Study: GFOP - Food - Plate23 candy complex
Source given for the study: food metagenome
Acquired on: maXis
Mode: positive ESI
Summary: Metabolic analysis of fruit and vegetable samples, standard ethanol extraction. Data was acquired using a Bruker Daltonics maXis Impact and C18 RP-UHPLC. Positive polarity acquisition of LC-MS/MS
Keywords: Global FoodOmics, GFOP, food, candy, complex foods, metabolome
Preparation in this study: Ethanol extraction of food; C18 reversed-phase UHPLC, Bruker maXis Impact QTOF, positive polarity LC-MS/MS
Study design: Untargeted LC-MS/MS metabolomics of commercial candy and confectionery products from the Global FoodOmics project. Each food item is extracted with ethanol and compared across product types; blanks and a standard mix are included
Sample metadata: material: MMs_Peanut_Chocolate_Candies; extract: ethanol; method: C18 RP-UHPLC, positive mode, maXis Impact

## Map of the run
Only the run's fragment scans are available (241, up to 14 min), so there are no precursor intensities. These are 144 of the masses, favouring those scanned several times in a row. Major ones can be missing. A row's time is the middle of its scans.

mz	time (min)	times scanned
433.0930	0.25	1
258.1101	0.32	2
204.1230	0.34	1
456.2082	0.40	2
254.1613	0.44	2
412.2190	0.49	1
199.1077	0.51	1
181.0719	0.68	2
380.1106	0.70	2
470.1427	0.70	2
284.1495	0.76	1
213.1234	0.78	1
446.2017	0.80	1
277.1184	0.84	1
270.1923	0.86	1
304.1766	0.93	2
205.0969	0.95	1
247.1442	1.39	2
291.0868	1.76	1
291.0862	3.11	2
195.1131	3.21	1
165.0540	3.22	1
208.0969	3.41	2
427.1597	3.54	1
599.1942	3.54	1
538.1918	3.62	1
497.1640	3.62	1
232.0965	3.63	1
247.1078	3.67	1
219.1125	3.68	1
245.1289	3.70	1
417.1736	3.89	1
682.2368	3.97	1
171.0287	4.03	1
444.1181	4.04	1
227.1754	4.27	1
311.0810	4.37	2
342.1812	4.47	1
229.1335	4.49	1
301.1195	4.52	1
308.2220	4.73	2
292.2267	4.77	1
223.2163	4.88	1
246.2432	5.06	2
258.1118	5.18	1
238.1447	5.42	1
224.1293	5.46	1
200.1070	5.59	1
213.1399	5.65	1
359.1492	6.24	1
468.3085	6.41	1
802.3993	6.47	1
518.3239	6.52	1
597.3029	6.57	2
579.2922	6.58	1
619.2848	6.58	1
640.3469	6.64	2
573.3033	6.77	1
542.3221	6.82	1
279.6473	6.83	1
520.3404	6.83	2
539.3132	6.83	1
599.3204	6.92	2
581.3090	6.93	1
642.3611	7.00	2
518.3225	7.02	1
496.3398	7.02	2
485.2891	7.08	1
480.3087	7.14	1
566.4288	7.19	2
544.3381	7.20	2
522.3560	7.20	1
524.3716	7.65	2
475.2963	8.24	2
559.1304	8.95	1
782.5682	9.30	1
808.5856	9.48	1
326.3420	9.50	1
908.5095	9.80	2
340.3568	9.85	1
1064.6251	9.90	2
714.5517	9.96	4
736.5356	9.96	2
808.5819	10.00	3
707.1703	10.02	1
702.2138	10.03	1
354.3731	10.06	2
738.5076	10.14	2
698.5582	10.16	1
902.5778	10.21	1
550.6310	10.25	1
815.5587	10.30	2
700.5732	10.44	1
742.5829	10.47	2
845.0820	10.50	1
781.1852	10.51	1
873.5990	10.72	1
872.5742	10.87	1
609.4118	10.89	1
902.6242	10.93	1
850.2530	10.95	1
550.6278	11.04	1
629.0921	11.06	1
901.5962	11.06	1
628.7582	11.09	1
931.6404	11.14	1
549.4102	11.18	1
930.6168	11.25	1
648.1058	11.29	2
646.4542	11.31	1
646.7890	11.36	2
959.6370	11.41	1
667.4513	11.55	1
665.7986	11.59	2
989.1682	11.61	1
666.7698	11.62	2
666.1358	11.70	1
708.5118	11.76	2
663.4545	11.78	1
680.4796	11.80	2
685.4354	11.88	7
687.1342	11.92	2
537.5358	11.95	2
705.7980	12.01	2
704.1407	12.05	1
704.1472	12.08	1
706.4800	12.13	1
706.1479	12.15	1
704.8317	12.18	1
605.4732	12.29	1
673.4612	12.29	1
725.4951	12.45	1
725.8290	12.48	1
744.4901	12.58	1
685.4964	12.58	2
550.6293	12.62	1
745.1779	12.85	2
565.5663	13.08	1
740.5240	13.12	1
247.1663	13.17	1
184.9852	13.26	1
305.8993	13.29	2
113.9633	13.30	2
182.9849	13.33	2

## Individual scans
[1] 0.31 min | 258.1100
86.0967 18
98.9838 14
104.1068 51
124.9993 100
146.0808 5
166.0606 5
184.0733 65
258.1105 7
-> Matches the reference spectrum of Glycero-3-phosphocholine. Formula C8H20NO6P, ion [M+H]+, structure P(=O)([O-])(OCC[N+](C)(C)C)OCC(O)CO. Belongs to Lipids and lipid-like molecules / Glycerophospholipids.
Peaks:
  m/z 258.1105 precursor
  m/z 184.0733 C5H15NO4P+ phosphocholine head group
  m/z 124.9993 C2H6O4P+ loss of C6H15NO2
  m/z 104.1068 C5H14NO+ choline
  m/z 98.9838 H4O4P+ loss of C8H17NO2
  m/z 86.0967 C5H12N+ loss of C3H9O6P

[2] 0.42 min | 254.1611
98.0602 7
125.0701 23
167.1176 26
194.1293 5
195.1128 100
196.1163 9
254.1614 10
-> [M+H]+ of C11H19N5O2; a weak lead is Verpacamide A, NC(N)=NCCCC1NC(=O)C2CCCN2C1=O or something close to it.
Peaks:
  m/z 254.1614 precursor
  m/z 195.1128 C10H15N2O2+ loss of CH5N3
  m/z 194.1293 C10H16N3O+ loss of CH4N2O
  m/z 167.1176 C9H15N2O+ loss of C2H5N3O
  m/z 125.0701 C6H9N2O+ loss of C5H11N3O
  m/z 98.0602 C5H8NO+ loss of C6H12N4O

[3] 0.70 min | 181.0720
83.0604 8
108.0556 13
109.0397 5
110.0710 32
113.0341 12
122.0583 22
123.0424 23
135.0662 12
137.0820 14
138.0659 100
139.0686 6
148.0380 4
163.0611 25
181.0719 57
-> Level 2: Theobromine | C7H8N4O2 | [M+H]+ | Cn1cnc2c1c(=O)[nH]c(=O)n2C. Class: Imidazopyrimidines.
Peaks:
  m/z 181.0719 precursor
  m/z 163.0611 C7H7N4O+ loss of H2O
  m/z 138.0659 C6H8N3O+ loss of HNCO
  m/z 137.0820 C6H9N4+ loss of CO2
  m/z 135.0662 C6H7N4+ loss of CH2O2
  m/z 123.0424 C5H5N3O+•
  m/z 122.0583 C5H6N4+•
  m/z 113.0341 C4H5N2O2+ loss of C3H4N2
  m/z 110.0710 C5H8N3+ loss of C2HNO2
  m/z 109.0397 C5H5N2O+ loss of C2H4N2O
  m/z 108.0556 C5H6N3+ loss of C2H3NO2
  m/z 83.0604 C4H7N2+ loss of C3H2N2O2

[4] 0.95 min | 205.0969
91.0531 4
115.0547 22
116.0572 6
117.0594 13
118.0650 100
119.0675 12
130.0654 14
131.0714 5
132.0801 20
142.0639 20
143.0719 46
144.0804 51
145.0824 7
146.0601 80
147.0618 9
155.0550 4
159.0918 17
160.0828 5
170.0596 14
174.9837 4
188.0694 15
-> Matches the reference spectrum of Tryptophan. Formula C11H12N2O2, ion [M+H]+, structure NC(Cc1c[nH]c2ccccc12)C(=O)O. Regioisomers cannot be ruled out by MS2.
Peaks:
  m/z 188.0694 C11H10NO2+ loss of NH3
  m/z 170.0596 C11H8NO+ loss of H2O + NH3
  m/z 159.0918 C10H11N2+ tryptophan immonium
  m/z 146.0601 C9H8NO+ loss of C2H5NO
  m/z 144.0804 C10H10N+ loss of CH3NO2
  m/z 143.0719 C10H9N+•
  m/z 142.0639 C10H8N+ loss of CH5NO2
  m/z 132.0801 C9H10N+ from *Cc1c[nH]c2ccccc12
  m/z 130.0654 C9H8N+ indolylmethyl (quinolinium)
  m/z 118.0650 C8H8N+ from *c1c[nH]c2ccccc12
  m/z 115.0547 C9H7+ loss of C2H6N2O2
  m/z 91.0531 C7H7+ loss of C4H6N2O2

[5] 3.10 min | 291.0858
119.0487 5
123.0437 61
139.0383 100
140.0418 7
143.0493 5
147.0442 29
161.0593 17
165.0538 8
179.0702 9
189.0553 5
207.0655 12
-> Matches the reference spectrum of epicatechin. Formula C15H14O6, ion [M+H]+, structure Oc1cc(O)c2c(c1)OC(c1ccc(O)c(O)c1)C(O)C2. The isomer 3`,4,4`,5,7-Pentahydroxyflavan (Oc1cc(O)c2c(c1)OC(c1ccc(O)c(O)c1)CC2O) fits about as well.
Peaks:
  m/z 207.0655 C11H11O4+ loss of C4H4O2
  m/z 179.0702 C10H11O3+ loss of C5H4O3
  m/z 165.0538 C9H9O3+ loss of C6H6O3
  m/z 161.0593 C10H9O2+ loss of C5H6O4
  m/z 147.0442 C9H7O2+ loss of C6H8O4
  m/z 143.0493 C10H7O+ loss of C5H8O5
  m/z 139.0383 C7H7O3+ loss of C8H8O3
  m/z 123.0437 C7H7O2+ loss of C8H8O4
  m/z 119.0487 C8H7O+ loss of C7H8O5

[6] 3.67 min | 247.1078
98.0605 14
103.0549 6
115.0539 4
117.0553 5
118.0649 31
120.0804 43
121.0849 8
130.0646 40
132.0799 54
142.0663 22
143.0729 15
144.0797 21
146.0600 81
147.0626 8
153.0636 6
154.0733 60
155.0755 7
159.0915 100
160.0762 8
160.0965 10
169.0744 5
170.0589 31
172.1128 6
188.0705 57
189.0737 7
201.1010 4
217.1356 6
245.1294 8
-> Level 3: C13H14N2O3 | [M+H]+ | N-Acetyltryptophan or isomer | CC(O)=NC(Cc1c[nH]c2ccccc12)C(=O)O.
Peaks:
  m/z 201.1010 C12H13N2O+ loss of CH2O2
  m/z 188.0705 C11H10NO2+ loss of C2H5NO
  m/z 170.0589 C11H8NO+ loss of C2H7NO2
  m/z 160.0762 C10H10NO+ loss of C3H5NO2
  m/z 159.0915 C10H11N2+ loss of C3H4O3
  m/z 146.0600 C9H8NO+ loss of C4H7NO2
  m/z 144.0797 C10H10N+ loss of C3H5NO3
  m/z 143.0729 C10H9N+•
  m/z 132.0799 C9H10N+ loss of C4H5NO3
  m/z 130.0646 C9H8N+ loss of C4H7NO3
  m/z 118.0649 C8H8N+ loss of C5H7NO3
  m/z 117.0553 C5H9O3+ loss of C8H6N2
  m/z 115.0539 C9H7+ loss of C4H8N2O3

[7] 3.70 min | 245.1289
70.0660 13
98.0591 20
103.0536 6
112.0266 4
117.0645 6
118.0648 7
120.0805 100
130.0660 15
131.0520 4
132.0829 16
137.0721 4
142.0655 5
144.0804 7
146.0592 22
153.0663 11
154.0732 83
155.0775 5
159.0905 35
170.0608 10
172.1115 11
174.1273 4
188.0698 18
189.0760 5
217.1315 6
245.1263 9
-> [M+H]+ of C14H16N2O2; probably cyclo(L-Phe-D-Pro), O=C1NC(Cc2ccccc2)C(=O)N2CCCC12 or a near isomer. Likely class: Carboxylic acids and derivatives.
Peaks:
  m/z 245.1263 precursor
  m/z 188.0698 C11H10NO2+ loss of C3H7N
  m/z 174.1273 C12H16N+ loss of C2HNO2
  m/z 172.1115 C12H14N+ loss of C2H3NO2
  m/z 159.0905 C10H11N2+ loss of C4H6O2
  m/z 154.0732 C7H10N2O2+•
  m/z 153.0663 C7H9N2O2+ loss of C7H8
  m/z 146.0592 C9H8NO+ loss of C5H9NO
  m/z 144.0804 C10H10N+ loss of C4H7NO2
  m/z 142.0655 C10H8N+ loss of C4H9NO2
  m/z 120.0805 C8H10N+ loss of C6H7NO2
  m/z 118.0648 C8H8N+ loss of C6H9NO2
  m/z 103.0536 C8H7+ loss of C6H10N2O2
  m/z 98.0591 C5H8NO+ loss of C9H9NO

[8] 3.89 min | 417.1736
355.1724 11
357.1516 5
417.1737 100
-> [M+Na]+ of C17H30O10; a weak lead is CCCC(C)OC1OC(COC(=O)CC(C)(O)CC(=O)O)C(O)C(O)C1O or something close to it. A better scan would help confirm this.
Peaks:
  m/z 417.1737 precursor
  m/z 357.1516 C15H26NaO8+ loss of C2H4O2
  m/z 355.1724 C16H28NaO7+ loss of CH2O3

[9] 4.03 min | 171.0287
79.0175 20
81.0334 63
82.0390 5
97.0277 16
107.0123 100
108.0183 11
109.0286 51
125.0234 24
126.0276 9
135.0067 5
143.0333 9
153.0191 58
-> [M+H]+ of C7H6O5; best candidate, uncertain: Gallic acid, O=C(O)c1cc(O)c(O)c(O)c1. Likely class: Benzene and substituted derivatives.
Candidates for C7H6O5 [M+H]+, with the chance of each:
  Gallic acid, O=C(O)c1cc(O)c(O)c(O)c1, p=0.63
  7-oxabicyclo[4.2.0]octa-1(6),2,4-triene-4,5,8,8-tetrol, Oc1ccc2c(c1O)OC2(O)O, p=0.06
  not listed, p=0.31
Peaks:
  m/z 143.0333 C6H7O4+ loss of CO
  m/z 125.0234 C6H5O3+ loss of CH2O2
  m/z 109.0286 C6H5O2+ loss of CH2O3
  m/z 97.0277 C5H5O2+ loss of C2H2O3
  m/z 81.0334 C5H5O+ loss of C2H2O4
  m/z 79.0175 C5H3O+ loss of C2H4O4

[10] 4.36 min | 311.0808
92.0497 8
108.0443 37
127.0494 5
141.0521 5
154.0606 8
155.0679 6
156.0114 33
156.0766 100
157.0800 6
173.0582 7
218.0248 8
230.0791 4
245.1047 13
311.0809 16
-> Likely Sulfadimethoxine, COc1cc(NS(=O)(=O)c2ccc(N)cc2)nc(OC)n1 (C12H14N4O4S, [M+H]+). Likely class: Benzene and substituted derivatives.
Candidates for C12H14N4O4S [M+H]+, with the chance of each:
  Sulfadimethoxine, COc1cc(NS(=O)(=O)c2ccc(N)cc2)nc(OC)n1, p=0.79
  sulphamoprine, COc1cc(OC)nc(NS(=O)(=O)c2ccc(N)cc2)n1, p=0.09
  Sulfadoxine, COc1ncnc(NS(=O)(=O)c2ccc(N)cc2)c1OC, p=0.05
  not listed, p=0.07
Peaks:
  m/z 311.0809 precursor
  m/z 156.0766 C6H10N3O2+ from *Nc1cc(OC)nc(OC)n1
  m/z 156.0114 C6H6NO2S+ from *S(=O)(=O)c1ccc(N)cc1
  m/z 154.0606 C6H8N3O2+ from *Nc1cc(OC)nc(OC)n1
  m/z 127.0494 C5H7N2O2+ loss of C7H8N2O2S
  m/z 108.0443 C6H6NO+
  m/z 92.0497 C6H6N+ from *c1ccc(N)cc1

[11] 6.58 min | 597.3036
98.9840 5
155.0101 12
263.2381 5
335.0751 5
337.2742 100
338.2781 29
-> Tentatively the lipid LPI 18:2 (C27H49O12P, [M+H]+).
Peaks:
  m/z 337.2742 C21H37O3+
  m/z 155.0101 C3H8O5P+
  m/z 98.9840 H4O4P+

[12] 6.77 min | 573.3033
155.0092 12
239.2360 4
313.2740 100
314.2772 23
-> Likely the lipid LPI 16:0 (C25H49O12P, [M+H]+).
Peaks:
  m/z 313.2740 C19H37O3+
  m/z 239.2360 C16H31O+
  m/z 155.0092 C3H8O5P+

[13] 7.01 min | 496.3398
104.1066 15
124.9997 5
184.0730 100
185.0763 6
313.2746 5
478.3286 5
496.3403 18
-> Lipid: LPC 16:0 (C24H50NO7P, [M+H]+).
Peaks:
  m/z 496.3403 precursor
  m/z 478.3286 C24H49NO6P+ loss of H2O
  m/z 184.0730 C5H15NO4P+
  m/z 124.9997 C2H6O4P+
  m/z 104.1066 C5H14NO+

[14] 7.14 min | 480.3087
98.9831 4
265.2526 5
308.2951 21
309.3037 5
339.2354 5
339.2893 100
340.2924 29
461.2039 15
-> LPE 18:1, C23H46NO7P, [M+H]+; lysophosphatidylethanolamine by its class-specific fragments.
Peaks:
  m/z 339.2893 C21H39O3+ loss of C2H8NO4P
  m/z 308.2951 C20H38NO+ loss of C3H9O6P
  m/z 265.2526 C18H33O+
  m/z 98.9831 H4O4P+

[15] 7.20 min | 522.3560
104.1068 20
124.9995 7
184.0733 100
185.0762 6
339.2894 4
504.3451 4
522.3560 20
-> lysophosphatidylcholine; LPC 18:1; C26H52NO7P; [M+H]+. Double-bond position and branching are not determined.
Peaks:
  m/z 522.3560 precursor
  m/z 504.3451 C26H51NO6P+ loss of H2O
  m/z 339.2894 C21H39O3+ loss of C5H14NO4P
  m/z 184.0733 C5H15NO4P+
  m/z 124.9995 C2H6O4P+
  m/z 104.1068 C5H14NO+

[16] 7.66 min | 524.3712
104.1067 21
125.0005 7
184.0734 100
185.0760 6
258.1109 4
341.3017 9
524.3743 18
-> lysophosphatidylcholine; LPC 18:0; C26H54NO7P; [M+H]+.
Peaks:
  m/z 524.3743 precursor
  m/z 184.0734 C5H15NO4P+
  m/z 125.0005 C2H6O4P+
  m/z 104.1067 C5H14NO+

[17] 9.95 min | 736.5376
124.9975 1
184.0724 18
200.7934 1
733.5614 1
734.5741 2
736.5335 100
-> Tentatively the lipid SM 36:7;O2 (C41H71N2O6P, [M+NH4]+).
Peaks:
  m/z 736.5335 precursor
  m/z 184.0724 C5H15NO4P+
  m/z 124.9975 C4HN2O3+

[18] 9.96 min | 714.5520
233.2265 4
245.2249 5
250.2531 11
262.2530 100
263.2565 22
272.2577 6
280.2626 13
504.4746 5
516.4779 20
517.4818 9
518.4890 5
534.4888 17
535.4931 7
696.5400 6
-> Tentatively the lipid HexCer 34:2;O3 (C40H75NO9, [M+H]+).
Peaks:
  m/z 696.5400 C40H74NO8+ loss of H2O
  m/z 534.4888 C34H64NO3+ loss of C6H12O6
  m/z 516.4779 C34H62NO2+ loss of C6H14O7
  m/z 280.2626 C18H34NO+
  m/z 272.2577 C16H34NO2+
  m/z 262.2530 C18H32N+
  m/z 250.2531 C17H32N+
  m/z 233.2265 C17H29+

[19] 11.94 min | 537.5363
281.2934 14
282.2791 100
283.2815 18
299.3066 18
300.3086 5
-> [M+H]+ of C34H68N2O2; a weak lead is N-[2-(hexadecanoylamino)ethyl]hexadecanamide, CCCCCCCCCCCCCCCC(=O)NCCNC(=O)CCCCCCCCCCCCCCC or something close to it. Likely class: Fatty Acyls.
Peaks:
  m/z 282.2791 C18H36NO+

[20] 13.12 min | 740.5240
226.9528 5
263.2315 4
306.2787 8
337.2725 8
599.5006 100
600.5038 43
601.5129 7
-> Level 3: PE 36:4 | C41H74NO8P | [M+H]+.
Peaks:
  m/z 599.5006 C39H67O4+ loss of C2H8NO4P
  m/z 337.2725 C21H37O3+
  m/z 306.2787 C20H36NO+

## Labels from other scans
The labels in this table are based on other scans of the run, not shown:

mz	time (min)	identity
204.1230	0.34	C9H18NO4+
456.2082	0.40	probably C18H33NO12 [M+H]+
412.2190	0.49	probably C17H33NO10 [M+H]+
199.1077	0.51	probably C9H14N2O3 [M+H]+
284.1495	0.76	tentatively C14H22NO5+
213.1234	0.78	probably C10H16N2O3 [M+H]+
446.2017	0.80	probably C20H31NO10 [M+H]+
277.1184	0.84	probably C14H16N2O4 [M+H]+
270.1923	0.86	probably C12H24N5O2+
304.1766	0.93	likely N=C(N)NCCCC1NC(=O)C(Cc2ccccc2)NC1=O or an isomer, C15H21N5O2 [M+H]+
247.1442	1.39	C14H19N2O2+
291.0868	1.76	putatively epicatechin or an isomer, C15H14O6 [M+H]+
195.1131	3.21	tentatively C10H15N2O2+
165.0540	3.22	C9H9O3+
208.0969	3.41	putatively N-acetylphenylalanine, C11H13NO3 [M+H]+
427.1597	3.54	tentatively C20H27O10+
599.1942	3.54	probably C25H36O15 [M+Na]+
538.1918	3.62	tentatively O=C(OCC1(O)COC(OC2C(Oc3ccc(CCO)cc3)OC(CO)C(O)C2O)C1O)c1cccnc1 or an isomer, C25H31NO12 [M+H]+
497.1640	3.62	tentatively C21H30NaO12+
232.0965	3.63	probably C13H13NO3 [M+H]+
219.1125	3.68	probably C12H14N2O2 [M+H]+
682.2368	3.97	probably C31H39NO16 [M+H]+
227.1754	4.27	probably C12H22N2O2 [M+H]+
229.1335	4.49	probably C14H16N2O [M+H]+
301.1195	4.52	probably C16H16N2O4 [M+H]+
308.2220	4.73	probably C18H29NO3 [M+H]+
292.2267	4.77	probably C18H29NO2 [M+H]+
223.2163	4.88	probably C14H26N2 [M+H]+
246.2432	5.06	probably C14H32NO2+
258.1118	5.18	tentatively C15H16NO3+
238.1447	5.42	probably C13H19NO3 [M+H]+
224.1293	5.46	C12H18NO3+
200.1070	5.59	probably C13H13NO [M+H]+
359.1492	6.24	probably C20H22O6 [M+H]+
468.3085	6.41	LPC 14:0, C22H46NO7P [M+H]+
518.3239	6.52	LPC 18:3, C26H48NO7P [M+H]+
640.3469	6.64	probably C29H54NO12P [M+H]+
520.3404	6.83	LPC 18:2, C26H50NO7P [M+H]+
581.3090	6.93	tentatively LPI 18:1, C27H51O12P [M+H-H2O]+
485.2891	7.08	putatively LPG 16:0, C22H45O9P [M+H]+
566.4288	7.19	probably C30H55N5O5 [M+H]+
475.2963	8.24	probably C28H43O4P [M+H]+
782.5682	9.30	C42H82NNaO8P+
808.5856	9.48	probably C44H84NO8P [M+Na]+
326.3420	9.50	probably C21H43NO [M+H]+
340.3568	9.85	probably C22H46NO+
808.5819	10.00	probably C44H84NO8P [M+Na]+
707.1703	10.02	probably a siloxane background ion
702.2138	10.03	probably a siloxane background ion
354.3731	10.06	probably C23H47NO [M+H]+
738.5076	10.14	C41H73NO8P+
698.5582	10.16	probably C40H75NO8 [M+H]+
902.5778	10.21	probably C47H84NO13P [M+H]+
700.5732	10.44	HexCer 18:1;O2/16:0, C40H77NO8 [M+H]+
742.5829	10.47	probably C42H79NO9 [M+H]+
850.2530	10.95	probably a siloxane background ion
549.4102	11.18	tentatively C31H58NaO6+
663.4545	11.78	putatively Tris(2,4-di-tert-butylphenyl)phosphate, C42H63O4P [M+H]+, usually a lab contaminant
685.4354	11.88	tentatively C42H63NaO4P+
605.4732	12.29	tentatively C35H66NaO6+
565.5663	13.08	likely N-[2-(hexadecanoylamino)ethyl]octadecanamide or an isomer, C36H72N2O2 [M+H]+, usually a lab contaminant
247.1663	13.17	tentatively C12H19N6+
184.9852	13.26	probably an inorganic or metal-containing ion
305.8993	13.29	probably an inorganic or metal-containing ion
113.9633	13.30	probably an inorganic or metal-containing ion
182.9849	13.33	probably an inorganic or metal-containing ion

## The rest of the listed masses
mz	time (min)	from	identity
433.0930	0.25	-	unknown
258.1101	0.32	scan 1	putatively Glycero-3-phosphocholine, C8H20NO6P [M+H]+
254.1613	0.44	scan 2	tentatively Verpacamide A or an isomer, C11H19N5O2 [M+H]+
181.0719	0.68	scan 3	putatively Theobromine, C7H8N4O2 [M+H]+
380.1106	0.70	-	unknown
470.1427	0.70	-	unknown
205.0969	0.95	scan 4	putatively Tryptophan, C11H12N2O2 [M+H]+
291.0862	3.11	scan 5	putatively epicatechin or an isomer, C15H14O6 [M+H]+
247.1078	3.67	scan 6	tentatively N-Acetyltryptophan or an isomer, C13H14N2O3 [M+H]+
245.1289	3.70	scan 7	likely cyclo(L-Phe-D-Pro) or an isomer, C14H16N2O2 [M+H]+
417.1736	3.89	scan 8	tentatively CCCC(C)OC1OC(COC(=O)CC(C)(O)CC(=O)O)C(O)C(O)C1O or an isomer, C17H30O10 [M+Na]+
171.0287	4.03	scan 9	tentatively Gallic acid, C7H6O5 [M+H]+
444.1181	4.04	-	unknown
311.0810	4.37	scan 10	likely Sulfadimethoxine, C12H14N4O4S [M+H]+, often an added standard
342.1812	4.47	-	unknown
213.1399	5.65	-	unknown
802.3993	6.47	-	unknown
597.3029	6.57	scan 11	tentatively LPI 18:2, C27H49O12P [M+H]+
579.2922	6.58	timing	probably [M+H-H2O]+ of the molecule that gives 597.3029 (tentatively LPI 18:2)
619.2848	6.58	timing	probably [M+Na]+ of the molecule that gives 597.3029 (tentatively LPI 18:2)
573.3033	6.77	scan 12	likely LPI 16:0, C25H49O12P [M+H]+
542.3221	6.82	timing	probably [M+Na]+ of the molecule that gives 520.3404 (LPC 18:2)
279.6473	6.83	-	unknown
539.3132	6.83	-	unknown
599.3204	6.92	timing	probably [M+H]+ of the molecule that gives 581.3090 (tentatively LPI 18:1)
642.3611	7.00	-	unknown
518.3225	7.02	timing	probably [M+Na]+ of the molecule that gives 496.3398 (LPC 16:0)
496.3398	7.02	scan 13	LPC 16:0, C24H50NO7P [M+H]+
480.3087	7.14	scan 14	LPE 18:1, C23H46NO7P [M+H]+
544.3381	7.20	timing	probably [M+Na]+ of the molecule that gives 522.3560 (LPC 18:1)
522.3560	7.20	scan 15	LPC 18:1, C26H52NO7P [M+H]+
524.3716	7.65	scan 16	LPC 18:0, C26H54NO7P [M+H]+
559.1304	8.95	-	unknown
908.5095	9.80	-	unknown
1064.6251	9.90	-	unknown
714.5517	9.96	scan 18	tentatively HexCer 34:2;O3, C40H75NO9 [M+H]+
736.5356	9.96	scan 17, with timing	tentatively SM 36:7;O2, C41H71N2O6P [M+NH4]+, though it may just be [M+Na]+ of the molecule that gives 714.5517 (tentatively HexCer 34:2;O3)
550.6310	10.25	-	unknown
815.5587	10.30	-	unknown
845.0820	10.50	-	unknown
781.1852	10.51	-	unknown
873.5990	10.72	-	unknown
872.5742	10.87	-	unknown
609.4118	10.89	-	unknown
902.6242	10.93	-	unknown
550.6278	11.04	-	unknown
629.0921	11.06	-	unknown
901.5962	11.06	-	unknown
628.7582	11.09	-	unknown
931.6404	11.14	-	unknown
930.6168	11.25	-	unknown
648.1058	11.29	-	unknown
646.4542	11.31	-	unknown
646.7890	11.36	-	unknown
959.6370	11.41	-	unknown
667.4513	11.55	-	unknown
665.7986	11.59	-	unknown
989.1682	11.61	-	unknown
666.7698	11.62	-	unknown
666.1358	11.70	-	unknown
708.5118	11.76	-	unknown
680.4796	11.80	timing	probably [M+NH4]+ of the molecule that gives 663.4545 (putatively Tris(2,4-di-tert-butylphenyl)phosphate), usually a lab contaminant
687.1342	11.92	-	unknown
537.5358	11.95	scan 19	tentatively N-[2-(hexadecanoylamino)ethyl]hexadecanamide or an isomer, C34H68N2O2 [M+H]+, usually a lab contaminant
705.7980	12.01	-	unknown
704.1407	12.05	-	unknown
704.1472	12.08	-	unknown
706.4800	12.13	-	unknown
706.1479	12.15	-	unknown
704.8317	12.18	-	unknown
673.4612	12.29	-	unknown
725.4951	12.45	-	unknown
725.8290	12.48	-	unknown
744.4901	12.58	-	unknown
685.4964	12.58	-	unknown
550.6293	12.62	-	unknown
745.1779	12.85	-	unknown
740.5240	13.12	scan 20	PE 36:4, C41H74NO8P [M+H]+

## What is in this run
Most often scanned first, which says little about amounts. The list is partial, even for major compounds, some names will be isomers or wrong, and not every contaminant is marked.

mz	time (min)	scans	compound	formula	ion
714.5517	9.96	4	tentatively HexCer 34:2;O3	C40H75NO9	[M+H]+
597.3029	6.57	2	tentatively LPI 18:2	C27H49O12P	[M+H]+
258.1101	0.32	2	putatively Glycero-3-phosphocholine	C8H20NO6P	[M+H]+
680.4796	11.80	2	putatively Tris(2,4-di-tert-butylphenyl)phosphate, usually a lab contaminant	C42H63O4P	probably [M+NH4]+
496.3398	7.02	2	LPC 16:0	C24H50NO7P	[M+H]+
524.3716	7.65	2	LPC 18:0	C26H54NO7P	[M+H]+
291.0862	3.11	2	putatively epicatechin or an isomer	C15H14O6	[M+H]+
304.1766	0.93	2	likely N=C(N)NCCCC1NC(=O)C(Cc2ccccc2)NC1=O or an isomer	C15H21N5O2	[M+H]+
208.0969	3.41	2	putatively N-acetylphenylalanine	C11H13NO3	[M+H]+
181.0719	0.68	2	putatively Theobromine	C7H8N4O2	[M+H]+
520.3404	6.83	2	LPC 18:2	C26H50NO7P	[M+H]+
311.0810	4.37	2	likely Sulfadimethoxine, often an added standard	C12H14N4O4S	[M+H]+
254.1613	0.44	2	tentatively Verpacamide A or an isomer	C11H19N5O2	[M+H]+
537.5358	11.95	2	tentatively N-[2-(hexadecanoylamino)ethyl]hexadecanamide or an isomer, usually a lab contaminant	C34H68N2O2	[M+H]+
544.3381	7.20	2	LPC 18:1	C26H52NO7P	probably [M+Na]+
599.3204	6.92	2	tentatively LPI 18:1	C27H51O12P	probably [M+H]+
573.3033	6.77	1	likely LPI 16:0	C25H49O12P	[M+H]+
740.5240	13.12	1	PE 36:4	C41H74NO8P	[M+H]+
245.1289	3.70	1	likely cyclo(L-Phe-D-Pro) or an isomer	C14H16N2O2	[M+H]+
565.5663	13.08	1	likely N-[2-(hexadecanoylamino)ethyl]octadecanamide or an isomer, usually a lab contaminant	C36H72N2O2	[M+H]+
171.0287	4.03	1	tentatively Gallic acid	C7H6O5	[M+H]+
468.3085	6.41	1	LPC 14:0	C22H46NO7P	[M+H]+
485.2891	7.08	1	putatively LPG 16:0	C22H45O9P	[M+H]+
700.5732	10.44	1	HexCer 18:1;O2/16:0	C40H77NO8	[M+H]+
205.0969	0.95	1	putatively Tryptophan	C11H12N2O2	[M+H]+
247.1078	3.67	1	tentatively N-Acetyltryptophan or an isomer	C13H14N2O3	[M+H]+
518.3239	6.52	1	LPC 18:3	C26H48NO7P	[M+H]+
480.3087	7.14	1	LPE 18:1	C23H46NO7P	[M+H]+
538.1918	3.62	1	tentatively O=C(OCC1(O)COC(OC2C(Oc3ccc(CCO)cc3)OC(CO)C(O)C2O)C1O)c1cccnc1 or an isomer	C25H31NO12	[M+H]+
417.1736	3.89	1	tentatively CCCC(C)OC1OC(COC(=O)CC(C)(O)CC(=O)O)C(O)C(O)C1O or an isomer	C17H30O10	[M+Na]+